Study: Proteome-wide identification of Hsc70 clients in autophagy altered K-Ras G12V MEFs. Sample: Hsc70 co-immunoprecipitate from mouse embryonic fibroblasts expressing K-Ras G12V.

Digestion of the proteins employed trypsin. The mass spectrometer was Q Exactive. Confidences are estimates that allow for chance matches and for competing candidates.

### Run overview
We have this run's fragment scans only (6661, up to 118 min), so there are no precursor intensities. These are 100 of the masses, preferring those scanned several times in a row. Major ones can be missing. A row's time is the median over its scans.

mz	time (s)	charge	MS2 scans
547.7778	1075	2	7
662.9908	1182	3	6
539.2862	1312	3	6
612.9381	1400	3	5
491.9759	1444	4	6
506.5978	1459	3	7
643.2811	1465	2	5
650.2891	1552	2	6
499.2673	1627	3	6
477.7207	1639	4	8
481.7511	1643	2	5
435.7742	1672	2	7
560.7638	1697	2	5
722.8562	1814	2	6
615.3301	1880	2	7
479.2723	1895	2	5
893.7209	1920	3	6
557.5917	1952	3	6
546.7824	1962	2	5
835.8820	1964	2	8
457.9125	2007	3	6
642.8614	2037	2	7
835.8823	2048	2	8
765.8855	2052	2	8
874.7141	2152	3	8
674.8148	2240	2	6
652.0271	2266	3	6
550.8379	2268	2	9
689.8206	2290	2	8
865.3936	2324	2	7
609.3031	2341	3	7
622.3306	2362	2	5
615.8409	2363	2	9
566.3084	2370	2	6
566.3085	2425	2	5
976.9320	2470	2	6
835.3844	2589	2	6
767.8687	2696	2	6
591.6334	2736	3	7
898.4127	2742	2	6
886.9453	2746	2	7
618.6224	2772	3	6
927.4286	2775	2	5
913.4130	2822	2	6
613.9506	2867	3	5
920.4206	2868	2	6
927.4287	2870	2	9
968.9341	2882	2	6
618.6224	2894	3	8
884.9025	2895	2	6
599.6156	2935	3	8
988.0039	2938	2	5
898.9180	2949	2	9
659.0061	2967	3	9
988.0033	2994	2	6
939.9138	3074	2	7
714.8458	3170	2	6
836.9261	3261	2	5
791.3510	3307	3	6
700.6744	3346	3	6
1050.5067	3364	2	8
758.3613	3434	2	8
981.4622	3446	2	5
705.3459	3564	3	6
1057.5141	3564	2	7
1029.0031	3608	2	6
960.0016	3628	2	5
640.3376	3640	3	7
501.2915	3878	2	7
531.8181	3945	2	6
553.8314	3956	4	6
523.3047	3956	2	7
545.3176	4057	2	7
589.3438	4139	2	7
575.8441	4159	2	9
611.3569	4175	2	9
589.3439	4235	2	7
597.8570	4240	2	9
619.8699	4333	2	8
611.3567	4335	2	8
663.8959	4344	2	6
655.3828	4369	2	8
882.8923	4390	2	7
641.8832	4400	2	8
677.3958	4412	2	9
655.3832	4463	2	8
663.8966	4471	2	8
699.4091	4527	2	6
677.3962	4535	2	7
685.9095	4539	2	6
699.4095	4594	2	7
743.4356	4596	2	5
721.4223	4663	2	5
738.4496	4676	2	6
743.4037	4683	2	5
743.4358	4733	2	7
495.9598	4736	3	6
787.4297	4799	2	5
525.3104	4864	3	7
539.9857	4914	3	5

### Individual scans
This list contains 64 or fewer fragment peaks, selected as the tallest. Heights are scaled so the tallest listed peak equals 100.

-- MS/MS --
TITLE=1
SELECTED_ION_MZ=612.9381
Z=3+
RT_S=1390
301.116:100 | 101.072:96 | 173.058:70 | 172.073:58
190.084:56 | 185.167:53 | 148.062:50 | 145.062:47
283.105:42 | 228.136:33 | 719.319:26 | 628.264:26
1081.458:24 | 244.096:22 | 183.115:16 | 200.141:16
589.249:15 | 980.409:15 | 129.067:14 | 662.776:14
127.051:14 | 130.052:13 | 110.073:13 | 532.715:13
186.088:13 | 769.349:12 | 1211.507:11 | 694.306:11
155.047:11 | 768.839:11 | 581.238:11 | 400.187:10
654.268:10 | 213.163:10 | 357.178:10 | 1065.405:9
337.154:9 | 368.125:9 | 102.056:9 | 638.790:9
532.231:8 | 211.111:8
Proposed sequence: DGQVINETSQHHDDLE
ID confidence: confident, 99%
Interpreted peaks:
148.06 → y_1+
628.26 → y_5+
980.41 → y_8+
1081.46 → y_9+
662.78 → y_11++
719.32 → y_12++
768.84 → y_13++
173.06 → b_2+
301.12 → b_3+
400.19 → b_4+
130.05 → y_1-H2O+
532.23 → y_9-H2O++
532.72 → y_9-NH3++
654.27 → y_11-NH3++
155.05 → b_2-H2O+
283.11 → b_3-H2O+
145.06 → a_2+
185.17 → internal VI-CO
186.09 → internal GQ
200.14 → internal QV-CO
213.16 → internal VI
228.14 → internal QV
244.10 → internal NE
357.18 → internal INE
101.07 → imm(Q)
102.06 → imm(E)
110.07 → imm(H)

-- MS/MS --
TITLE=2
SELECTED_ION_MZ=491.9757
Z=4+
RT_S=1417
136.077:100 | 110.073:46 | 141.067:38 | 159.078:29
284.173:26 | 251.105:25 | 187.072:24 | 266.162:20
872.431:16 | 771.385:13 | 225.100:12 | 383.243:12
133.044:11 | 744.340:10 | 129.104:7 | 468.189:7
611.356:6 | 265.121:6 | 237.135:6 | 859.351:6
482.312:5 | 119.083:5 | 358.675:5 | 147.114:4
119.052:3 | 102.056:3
Proposed sequence: ADYESHNLYTC[Carbamidomethyl]EVVHK
ID confidence: confident, 99%
Interpreted peaks:
147.11 → y_1+
284.17 → y_2+
383.24 → y_3+
482.31 → y_4+
611.36 → y_5+
771.39 → y_6+
872.43 → y_7+
187.07 → b_2+
129.10 → y_1-H2O+
266.16 → y_2-H2O+
159.08 → a_2+
225.10 → internal SH
237.14 → internal VH
265.12 → internal YT
468.19 → internal ESHN
102.06 → imm(E)
110.07 → imm(H)
133.04 → imm(C(cam))
136.08 → imm(Y)

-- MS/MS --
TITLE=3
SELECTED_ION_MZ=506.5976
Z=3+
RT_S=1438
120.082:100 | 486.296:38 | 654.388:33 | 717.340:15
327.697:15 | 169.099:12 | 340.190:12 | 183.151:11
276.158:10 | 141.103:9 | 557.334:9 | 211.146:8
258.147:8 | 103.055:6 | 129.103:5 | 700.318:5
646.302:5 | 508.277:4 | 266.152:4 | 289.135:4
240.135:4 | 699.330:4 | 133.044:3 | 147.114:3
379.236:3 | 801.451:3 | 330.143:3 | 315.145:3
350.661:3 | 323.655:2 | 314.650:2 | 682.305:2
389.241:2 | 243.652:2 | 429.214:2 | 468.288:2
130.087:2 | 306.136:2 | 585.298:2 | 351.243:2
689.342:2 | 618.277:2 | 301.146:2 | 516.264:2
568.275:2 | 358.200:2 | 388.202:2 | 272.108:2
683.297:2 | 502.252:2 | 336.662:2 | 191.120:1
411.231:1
Proposed sequence: C[Carbamidomethyl]KVNSGAFPAPIEK
ID confidence: confident, 99%
Interpreted peaks:
147.11 → y_1+
276.16 → y_2+
389.24 → y_3+
486.30 → y_4+
243.65 → y_4++
557.33 → y_5+
654.39 → y_6+
327.70 → y_6++
801.45 → y_7+
289.14 → b_2+
388.20 → b_3+
502.25 → b_4+
646.30 → b_6+
323.66 → b_6++
717.34 → b_7+
129.10 → y_1-H2O+
130.09 → y_1-NH3+
258.15 → y_2-H2O+
468.29 → y_4-H2O+
272.11 → b_2-NH3+
314.65 → b_6-H2O++
315.15 → b_6-NH3++
699.33 → b_7-H2O+
700.32 → b_7-NH3+
350.66 → b_7-NH3++
133.04 → a_1+
689.34 → a_7+
141.10 → internal PA-CO
169.10 → internal PA
183.15 → internal PI-CO
211.15 → internal PI
266.15 → internal PAP
330.14 → internal NSGA
340.19 → internal PIE
379.24 → internal PAPI
508.28 → internal PAPIE
120.08 → imm(F)

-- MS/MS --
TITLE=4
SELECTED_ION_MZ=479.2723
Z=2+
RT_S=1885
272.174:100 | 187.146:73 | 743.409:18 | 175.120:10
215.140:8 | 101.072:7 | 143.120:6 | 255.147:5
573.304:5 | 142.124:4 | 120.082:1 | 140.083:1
Proposed sequence: TIGISVDPR
ID confidence: confident, 99%
Interpreted peaks:
175.12 → y_1+
272.17 → y_2+
573.30 → y_5+
743.41 → y_7+
215.14 → b_2+
255.15 → y_2-NH3+
187.15 → a_2+

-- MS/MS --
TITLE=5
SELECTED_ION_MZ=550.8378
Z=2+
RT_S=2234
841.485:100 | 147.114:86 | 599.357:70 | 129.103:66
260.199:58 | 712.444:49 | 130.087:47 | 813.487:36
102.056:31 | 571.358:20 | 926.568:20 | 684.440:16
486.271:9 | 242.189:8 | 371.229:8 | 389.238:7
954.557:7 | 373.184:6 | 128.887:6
Proposed sequence: SRLELLELK
ID confidence: confident, 99%
Interpreted peaks:
147.11 → y_1+
260.20 → y_2+
389.24 → y_3+
486.27 → b_4+
599.36 → b_5+
712.44 → b_6+
841.49 → b_7+
129.10 → y_1-H2O+
130.09 → y_1-NH3+
242.19 → y_2-H2O+
371.23 → y_3-H2O+
571.36 → a_5+
813.49 → a_7+
102.06 → imm(E)

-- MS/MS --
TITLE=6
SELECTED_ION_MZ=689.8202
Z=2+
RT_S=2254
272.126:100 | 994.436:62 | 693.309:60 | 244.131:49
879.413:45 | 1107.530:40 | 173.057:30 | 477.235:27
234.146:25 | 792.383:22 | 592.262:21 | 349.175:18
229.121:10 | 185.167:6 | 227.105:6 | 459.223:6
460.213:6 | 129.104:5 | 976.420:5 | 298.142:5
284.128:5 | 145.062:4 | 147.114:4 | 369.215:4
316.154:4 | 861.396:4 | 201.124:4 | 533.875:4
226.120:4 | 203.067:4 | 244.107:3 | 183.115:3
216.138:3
Proposed sequence: DGVLDSVTDQDSK
ID confidence: confident, 99%
Interpreted peaks:
147.11 → y_1+
234.15 → y_2+
349.18 → y_3+
477.24 → y_4+
592.26 → y_5+
693.31 → y_6+
792.38 → y_7+
879.41 → y_8+
994.44 → y_9+
1107.53 → y_10+
173.06 → b_2+
272.13 → b_3+
129.10 → y_1-H2O+
216.14 → y_2-H2O+
459.22 → y_4-H2O+
861.40 → y_8-H2O+
145.06 → a_2+
244.13 → a_3+
183.12 → internal VT-H2O
201.12 → internal VT
203.07 → internal DS
229.12 → internal LD
298.14 → internal LDS-H2O
316.15 → internal LDS

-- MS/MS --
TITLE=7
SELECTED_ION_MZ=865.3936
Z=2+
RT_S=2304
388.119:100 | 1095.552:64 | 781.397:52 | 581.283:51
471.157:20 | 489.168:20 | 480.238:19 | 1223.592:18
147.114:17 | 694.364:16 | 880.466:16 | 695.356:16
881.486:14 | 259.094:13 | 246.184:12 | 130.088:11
Proposed sequence: EEM[Oxidation]TQSQVSITCMVK
ID confidence: confident, 99%
Interpreted peaks:
147.11 → y_1+
246.18 → y_2+
480.24 → y_4+
581.28 → y_5+
694.36 → y_6+
781.40 → y_7+
880.47 → y_8+
1095.55 → y_10+
1223.59 → y_11+
259.09 → b_2+
130.09 → y_1-NH3+
388.12 → b_3-H2O+
489.17 → b_4-H2O+

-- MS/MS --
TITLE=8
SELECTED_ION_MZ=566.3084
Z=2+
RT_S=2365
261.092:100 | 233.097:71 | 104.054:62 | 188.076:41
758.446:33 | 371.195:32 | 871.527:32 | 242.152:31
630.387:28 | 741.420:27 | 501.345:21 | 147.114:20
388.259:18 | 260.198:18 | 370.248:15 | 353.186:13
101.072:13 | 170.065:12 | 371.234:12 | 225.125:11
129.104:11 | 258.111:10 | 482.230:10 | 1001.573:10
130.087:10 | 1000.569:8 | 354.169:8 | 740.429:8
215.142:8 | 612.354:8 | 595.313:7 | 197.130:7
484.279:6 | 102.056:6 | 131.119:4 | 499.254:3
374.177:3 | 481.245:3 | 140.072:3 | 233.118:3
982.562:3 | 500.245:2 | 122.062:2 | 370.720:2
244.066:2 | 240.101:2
Proposed sequence: MELQEIQLK
ID confidence: possible, 50%
Also possible: MEIQEIQLK (possible, 50%)
Interpreted peaks, assuming the first:
147.11 → y_1+
260.20 → y_2+
388.26 → y_3+
501.35 → y_4+
630.39 → y_5+
758.45 → y_6+
871.53 → y_7+
1000.57 → y_8+
261.09 → b_2+
374.18 → b_3+
129.10 → y_1-H2O+
130.09 → y_1-NH3+
370.25 → y_3-H2O+
371.23 → y_3-NH3+
740.43 → y_6-H2O+
741.42 → y_6-NH3+
370.72 → y_6-H2O++
982.56 → y_8-H2O+
233.10 → a_2+
240.10 → internal QE-H2O
242.15 → internal LQ
258.11 → internal QE
353.19 → internal ELQ-H2O
371.20 → internal ELQ
484.28 → internal LQEI
499.25 → internal QEIQ
101.07 → imm(Q)
102.06 → imm(E)
104.05 → imm(M)
1001.57 → y_8+ 13C

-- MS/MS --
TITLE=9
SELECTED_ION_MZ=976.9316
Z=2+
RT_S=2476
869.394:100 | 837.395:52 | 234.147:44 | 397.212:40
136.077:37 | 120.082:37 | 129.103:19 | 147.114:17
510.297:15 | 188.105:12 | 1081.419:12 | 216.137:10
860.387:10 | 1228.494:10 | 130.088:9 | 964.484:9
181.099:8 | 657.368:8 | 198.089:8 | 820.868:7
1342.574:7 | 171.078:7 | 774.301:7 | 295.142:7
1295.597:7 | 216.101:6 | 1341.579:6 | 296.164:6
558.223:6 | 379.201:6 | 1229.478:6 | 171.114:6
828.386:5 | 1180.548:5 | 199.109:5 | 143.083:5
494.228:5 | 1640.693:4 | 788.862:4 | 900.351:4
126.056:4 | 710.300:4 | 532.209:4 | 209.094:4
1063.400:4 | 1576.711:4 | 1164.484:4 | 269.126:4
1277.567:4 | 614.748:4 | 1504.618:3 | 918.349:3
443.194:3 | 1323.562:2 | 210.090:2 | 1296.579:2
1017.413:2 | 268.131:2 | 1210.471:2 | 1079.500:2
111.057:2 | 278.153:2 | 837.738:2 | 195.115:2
Proposed sequence: NTPPTM[Oxidation]DTDGSYFLYSK
ID confidence: confident, 99%
Interpreted peaks:
147.11 → y_1+
234.15 → y_2+
397.21 → y_3+
510.30 → y_4+
657.37 → y_5+
964.48 → y_8+
1295.60 → y_11+
820.87 → y_14++
869.39 → y_15++
216.10 → b_2+
129.10 → y_1-H2O+
130.09 → y_1-NH3+
216.14 → y_2-H2O+
379.20 → y_3-H2O+
1277.57 → y_11-H2O+
837.40 → y_15-CH4SO++
860.39 → y_15-H2O++
198.09 → b_2-H2O+
295.14 → b_3-H2O+
494.23 → b_5-NH3+
188.11 → a_2+
171.11 → internal TP-CO
181.10 → internal TP-H2O
195.12 → internal PP
199.11 → internal TP
278.15 → internal TPP-H2O
296.16 → internal TPP
120.08 → imm(F)
136.08 → imm(Y)

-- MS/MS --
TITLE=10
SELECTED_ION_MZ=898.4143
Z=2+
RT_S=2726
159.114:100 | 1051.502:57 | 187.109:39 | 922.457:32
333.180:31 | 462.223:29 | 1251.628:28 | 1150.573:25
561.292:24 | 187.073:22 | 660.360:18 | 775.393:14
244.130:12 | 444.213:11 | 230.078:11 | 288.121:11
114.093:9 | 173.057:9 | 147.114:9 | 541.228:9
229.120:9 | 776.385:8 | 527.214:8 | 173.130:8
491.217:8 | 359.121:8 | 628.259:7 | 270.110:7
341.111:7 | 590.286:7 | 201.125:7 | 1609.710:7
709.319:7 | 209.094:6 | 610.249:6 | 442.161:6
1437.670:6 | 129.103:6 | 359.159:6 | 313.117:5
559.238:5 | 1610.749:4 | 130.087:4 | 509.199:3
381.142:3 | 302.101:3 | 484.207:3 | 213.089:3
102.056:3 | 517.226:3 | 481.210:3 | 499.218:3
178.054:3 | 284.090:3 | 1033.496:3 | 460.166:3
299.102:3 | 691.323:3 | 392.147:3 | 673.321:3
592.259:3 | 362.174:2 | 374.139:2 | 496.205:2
Proposed sequence: SVGDGETVEFDVVEGEK
ID confidence: confident, 99%
Interpreted peaks:
147.11 → y_1+
333.18 → y_3+
462.22 → y_4+
561.29 → y_5+
660.36 → y_6+
775.39 → y_7+
922.46 → y_8+
1051.50 → y_9+
1150.57 → y_10+
1251.63 → y_11+
187.11 → b_2+
244.13 → b_3+
359.16 → b_4+
129.10 → y_1-H2O+
130.09 → y_1-NH3+
444.21 → y_4-H2O+
1033.50 → y_9-H2O+
527.21 → b_6-H2O+
628.26 → b_7-H2O+
159.11 → a_2+
173.06 → internal GD
173.13 → internal TV-CO
187.07 → internal GE
201.13 → internal TV
229.12 → internal VE
230.08 → internal GDG
270.11 → internal GET-H2O
284.09 → internal DGE-H2O
288.12 → internal GET
302.10 → internal DGE
359.12 → internal GDGE
362.17 → internal FDV
374.14 → internal EFD-H2O
392.15 → internal EFD
491.22 → internal VEFD
102.06 → imm(E)

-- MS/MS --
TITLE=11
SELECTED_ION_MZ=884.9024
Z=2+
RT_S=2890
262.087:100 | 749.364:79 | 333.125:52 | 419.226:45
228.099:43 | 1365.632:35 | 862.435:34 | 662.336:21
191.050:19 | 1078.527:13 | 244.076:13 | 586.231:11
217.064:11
Proposed sequence: SCAAAGTECLISGWGNTK
ID confidence: confident, 99%
Interpreted peaks:
419.23 → y_4+
662.34 → y_6+
749.36 → y_7+
862.44 → y_8+
1078.53 → y_10+
1365.63 → y_13+
191.05 → b_2+
262.09 → b_3+
333.13 → b_4+
244.08 → b_3-H2O+

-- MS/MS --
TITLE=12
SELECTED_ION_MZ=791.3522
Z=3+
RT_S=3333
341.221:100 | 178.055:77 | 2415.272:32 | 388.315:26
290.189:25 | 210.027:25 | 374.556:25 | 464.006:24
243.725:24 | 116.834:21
Proposed sequence: EC[Carbamidomethyl]NPC[Carbamidomethyl]GC[Carbamidomethyl]TGSEVSSVFIFPPK
ID confidence: possible, 60%
Interpreted peaks:
341.22 → y_3+

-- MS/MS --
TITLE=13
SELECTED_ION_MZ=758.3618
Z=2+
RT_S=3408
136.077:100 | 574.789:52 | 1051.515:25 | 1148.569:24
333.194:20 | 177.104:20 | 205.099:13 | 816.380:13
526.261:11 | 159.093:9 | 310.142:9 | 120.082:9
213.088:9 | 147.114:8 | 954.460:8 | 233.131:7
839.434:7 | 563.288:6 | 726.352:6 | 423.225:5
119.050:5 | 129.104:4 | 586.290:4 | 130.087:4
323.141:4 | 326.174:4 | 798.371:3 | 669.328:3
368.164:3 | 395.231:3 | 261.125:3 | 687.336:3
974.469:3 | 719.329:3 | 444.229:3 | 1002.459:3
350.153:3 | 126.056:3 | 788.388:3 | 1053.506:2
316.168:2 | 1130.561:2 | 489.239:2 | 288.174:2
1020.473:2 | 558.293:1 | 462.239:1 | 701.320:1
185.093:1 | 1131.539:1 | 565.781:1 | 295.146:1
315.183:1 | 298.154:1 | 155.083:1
Proposed sequence: GFYPPDIYTEWK
ID confidence: confident, 99%
Interpreted peaks:
147.11 → y_1+
333.19 → y_2+
462.24 → y_3+
563.29 → y_4+
726.35 → y_5+
839.43 → y_6+
954.46 → y_7+
1051.52 → y_8+
526.26 → y_8++
1148.57 → y_9+
574.79 → y_9++
205.10 → b_2+
368.16 → b_3+
129.10 → y_1-H2O+
130.09 → y_1-NH3+
315.18 → y_2-H2O+
316.17 → y_2-NH3+
444.23 → y_3-H2O+
1130.56 → y_9-H2O+
1131.54 → y_9-NH3+
565.78 → y_9-H2O++
350.15 → b_3-H2O+
177.10 → a_2+
185.09 → internal PD-CO
213.09 → internal PD
233.13 → internal YP-CO
261.13 → internal YP
310.14 → internal PPD
326.17 → internal PDI
423.23 → internal PPDI
489.24 → internal PDIY
586.29 → internal PPDIY
687.34 → internal PPDIYT
719.33 → internal PDIYTE
120.08 → imm(F)
136.08 → imm(Y)
159.09 → imm(W)

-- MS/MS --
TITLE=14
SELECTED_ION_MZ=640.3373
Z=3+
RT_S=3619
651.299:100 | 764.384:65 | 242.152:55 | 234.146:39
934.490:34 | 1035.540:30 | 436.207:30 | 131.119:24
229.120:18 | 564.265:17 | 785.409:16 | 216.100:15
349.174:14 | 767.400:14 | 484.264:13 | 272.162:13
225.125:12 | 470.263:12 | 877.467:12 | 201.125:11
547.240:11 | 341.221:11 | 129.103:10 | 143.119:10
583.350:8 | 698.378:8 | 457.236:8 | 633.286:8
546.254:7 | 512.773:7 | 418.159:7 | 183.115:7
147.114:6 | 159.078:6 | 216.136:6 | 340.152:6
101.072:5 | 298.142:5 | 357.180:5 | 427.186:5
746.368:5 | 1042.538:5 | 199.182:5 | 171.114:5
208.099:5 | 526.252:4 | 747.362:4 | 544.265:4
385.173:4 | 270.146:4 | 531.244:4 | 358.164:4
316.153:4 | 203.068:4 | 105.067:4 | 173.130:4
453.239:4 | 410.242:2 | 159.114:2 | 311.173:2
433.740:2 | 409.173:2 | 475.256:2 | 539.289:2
Proposed sequence: LQVELDSVTGLLSQSDSK
ID confidence: confident, 99%
Interpreted peaks:
147.11 → y_1+
234.15 → y_2+
349.17 → y_3+
436.21 → y_4+
564.27 → y_5+
651.30 → y_6+
764.38 → y_7+
877.47 → y_8+
934.49 → y_9+
1035.54 → y_10+
242.15 → b_2+
341.22 → b_3+
470.26 → b_4+
583.35 → b_5+
698.38 → b_6+
785.41 → b_7+
129.10 → y_1-H2O+
216.14 → y_2-H2O+
546.25 → y_5-H2O+
547.24 → y_5-NH3+
633.29 → y_6-H2O+
746.37 → y_7-H2O+
747.36 → y_7-NH3+
225.13 → b_2-NH3+
453.24 → b_4-NH3+
767.40 → b_7-H2O+
143.12 → internal GL-CO
159.08 → internal TG
171.11 → internal GL
173.13 → internal VT-CO
183.12 → internal VT-H2O
201.13 → internal VT
203.07 → internal DS
216.10 → internal SQ
229.12 → internal VE
272.16 → internal TGL
298.14 → internal LDS-H2O
316.15 → internal LDS
340.15 → internal ELD-H2O
357.18 → internal QVE
358.16 → internal ELD
418.16 → internal SQSD
101.07 → imm(Q)

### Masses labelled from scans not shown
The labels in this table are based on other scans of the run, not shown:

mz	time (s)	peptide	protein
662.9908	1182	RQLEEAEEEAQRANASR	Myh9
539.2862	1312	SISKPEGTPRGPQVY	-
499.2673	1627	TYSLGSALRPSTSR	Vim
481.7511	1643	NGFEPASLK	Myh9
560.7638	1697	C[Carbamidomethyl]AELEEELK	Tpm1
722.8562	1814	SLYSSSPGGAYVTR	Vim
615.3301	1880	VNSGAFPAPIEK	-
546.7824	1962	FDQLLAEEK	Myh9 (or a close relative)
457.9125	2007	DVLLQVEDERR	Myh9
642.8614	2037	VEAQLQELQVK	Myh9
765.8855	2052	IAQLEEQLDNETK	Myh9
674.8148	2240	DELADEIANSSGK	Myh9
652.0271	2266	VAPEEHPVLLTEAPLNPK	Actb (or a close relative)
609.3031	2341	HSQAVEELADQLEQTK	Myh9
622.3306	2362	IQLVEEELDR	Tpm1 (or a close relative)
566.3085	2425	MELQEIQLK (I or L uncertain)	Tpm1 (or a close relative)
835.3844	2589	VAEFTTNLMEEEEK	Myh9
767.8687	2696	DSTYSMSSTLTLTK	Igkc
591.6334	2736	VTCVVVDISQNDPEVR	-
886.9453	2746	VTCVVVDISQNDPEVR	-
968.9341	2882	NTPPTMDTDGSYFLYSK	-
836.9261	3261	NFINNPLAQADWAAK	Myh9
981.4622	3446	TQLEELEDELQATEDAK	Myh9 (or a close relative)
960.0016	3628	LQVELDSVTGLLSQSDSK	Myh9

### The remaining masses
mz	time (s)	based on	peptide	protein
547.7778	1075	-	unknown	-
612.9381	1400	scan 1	DGQVINETSQHHDDLE	Vim
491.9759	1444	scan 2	ADYESHNLYTC[Carbamidomethyl]EVVHK	-
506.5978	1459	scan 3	C[Carbamidomethyl]KVNSGAFPAPIEK	-
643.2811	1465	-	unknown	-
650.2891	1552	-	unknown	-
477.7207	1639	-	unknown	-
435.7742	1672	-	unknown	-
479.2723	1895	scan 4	TIGISVDPR	Rpl13
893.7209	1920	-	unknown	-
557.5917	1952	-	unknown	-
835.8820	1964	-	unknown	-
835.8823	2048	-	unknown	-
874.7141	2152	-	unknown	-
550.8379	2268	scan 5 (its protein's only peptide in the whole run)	SRLELLELK	Sh3d21 (rests on one peptide)
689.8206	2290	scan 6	DGVLDSVTDQDSK	-
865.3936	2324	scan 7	EEM[Oxidation]TQSQVSITCMVK	-
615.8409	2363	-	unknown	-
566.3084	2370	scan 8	MELQEIQLK (I or L uncertain)	Tpm1 (or a close relative)
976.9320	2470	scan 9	NTPPTM[Oxidation]DTDGSYFLYSK	-
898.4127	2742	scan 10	SVGDGETVEFDVVEGEK	Ybx3 (or a close relative)
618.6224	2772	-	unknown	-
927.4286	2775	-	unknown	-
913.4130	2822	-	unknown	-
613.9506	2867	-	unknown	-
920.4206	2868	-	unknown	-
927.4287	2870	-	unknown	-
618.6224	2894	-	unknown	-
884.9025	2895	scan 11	SCAAAGTECLISGWGNTK	Trypsin (P00761) of Sus scrofa, a contaminant
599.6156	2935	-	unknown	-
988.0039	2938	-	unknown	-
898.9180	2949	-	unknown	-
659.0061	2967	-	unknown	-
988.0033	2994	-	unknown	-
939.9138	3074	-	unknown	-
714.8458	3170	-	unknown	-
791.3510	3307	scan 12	EC[Carbamidomethyl]NPC[Carbamidomethyl]GC[Carbamidomethyl]TGSEVSSVFIFPPK (uncertain)	-
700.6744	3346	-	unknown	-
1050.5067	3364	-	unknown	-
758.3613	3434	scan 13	GFYPPDIYTEWK	-
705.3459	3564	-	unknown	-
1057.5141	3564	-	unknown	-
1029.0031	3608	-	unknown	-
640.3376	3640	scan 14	LQVELDSVTGLLSQSDSK	Myh9
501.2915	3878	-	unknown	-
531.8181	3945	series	likely an ethoxylated polymer, in a series with steps of C2H4O	-
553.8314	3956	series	likely an ethoxylated polymer, in a series with steps of C2H4O	-
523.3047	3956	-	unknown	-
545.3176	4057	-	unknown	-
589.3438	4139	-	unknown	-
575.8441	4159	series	likely an ethoxylated polymer, in a series with steps of C2H4O	-
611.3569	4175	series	likely an ethoxylated polymer, in a series with steps of C2H4O	-
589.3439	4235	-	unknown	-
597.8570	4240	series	likely an ethoxylated polymer, in a series with steps of C2H4O	-
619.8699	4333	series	likely an ethoxylated polymer, in a series with steps of C2H4O	-
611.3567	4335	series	likely an ethoxylated polymer, in a series with steps of C2H4O	-
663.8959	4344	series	likely an ethoxylated polymer, in a series with steps of C2H4O	-
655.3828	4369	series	likely an ethoxylated polymer, in a series with steps of C2H4O	-
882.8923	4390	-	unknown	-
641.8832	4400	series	likely an ethoxylated polymer, in a series with steps of C2H4O	-
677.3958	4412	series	likely an ethoxylated polymer, in a series with steps of C2H4O	-
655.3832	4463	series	likely an ethoxylated polymer, in a series with steps of C2H4O	-
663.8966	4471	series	likely an ethoxylated polymer, in a series with steps of C2H4O	-
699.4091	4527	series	likely an ethoxylated polymer, in a series with steps of C2H4O	-
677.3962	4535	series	likely an ethoxylated polymer, in a series with steps of C2H4O	-
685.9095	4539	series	likely an ethoxylated polymer, in a series with steps of C2H4O	-
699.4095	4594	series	likely an ethoxylated polymer, in a series with steps of C2H4O	-
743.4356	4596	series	likely an ethoxylated polymer, in a series with steps of C2H4O	-
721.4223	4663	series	likely an ethoxylated polymer, in a series with steps of C2H4O	-
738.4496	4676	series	likely an ethoxylated polymer, in a series with steps of C2H4O	-
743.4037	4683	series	likely an ethoxylated polymer, in a series with steps of C2H4O	-
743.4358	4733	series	likely an ethoxylated polymer, in a series with steps of C2H4O	-
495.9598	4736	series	likely an ethoxylated polymer, in a series with steps of C2H4O	-
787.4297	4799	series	likely an ethoxylated polymer, in a series with steps of C2H4O	-
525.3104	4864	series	likely an ethoxylated polymer, in a series with steps of C2H4O	-
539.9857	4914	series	likely an ethoxylated polymer, in a series with steps of C2H4O	-

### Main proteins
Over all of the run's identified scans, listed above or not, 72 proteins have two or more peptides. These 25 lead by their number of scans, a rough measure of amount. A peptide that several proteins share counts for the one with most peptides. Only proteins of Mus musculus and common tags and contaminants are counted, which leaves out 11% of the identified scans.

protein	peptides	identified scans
Myosin-9 (Myh9, Q8VDD5)	80	182
Actin, cytoplasmic 1 (Actb, P60710)	14	51
Plectin (Plec, Q9QXS1)	25	27
Vimentin (Vim, P20152)	18	27
Tropomyosin alpha-1 chain (Tpm1, P58771)	11	27
THO complex subunit 4 (Alyref, O08583)	7	26
Heat shock cognate 71 kDa protein (Hspa8, P63017)	12	21
Myosin-10 (Myh10, Q61879)	12	21
Albumin (ALB, P02769, Bos taurus), a common contaminant	12	20
Trypsin (P00761, Sus scrofa), a common contaminant	4	18
Histone H1.2 (H1-2, P15864)	10	17
AHNAK nucleoprotein (Ahnak, E9Q616)	13	16
Myosin light polypeptide 6 (Myl6, Q60605)	5	12
MAb 31C6 heavy chain (HC, A0A0B6VMB2)	6	9
Histone H1.4 (H1-4, P43274)	5	9
Cofilin-1 (Cfl1, P18760)	5	8
Large ribosomal subunit protein P2 (Rplp2, P99027)	5	8
Y-box-binding protein 3 (Ybx3, Q9JKB3)	5	8
Immunoglobulin kappa constant (Igkc, P01837)	4	8
Histone H1.5 (H1-5, P43276)	6	7
Keratin, type I cytoskeletal 9 (KRT9, P35527, Homo sapiens), a common contaminant	5	7
Isoform 2 of Tropomyosin alpha-3 chain (Tpm3, P21107-2) (or a close relative)	4	7
Polymerase delta-interacting protein 3 (Poldip3, Q8BG81)	4	6
LIM domain and actin-binding protein 1 (Lima1, Q9ERG0)	5	5
Myosin phosphatase Rho-interacting protein (Mprip, P97434)	5	5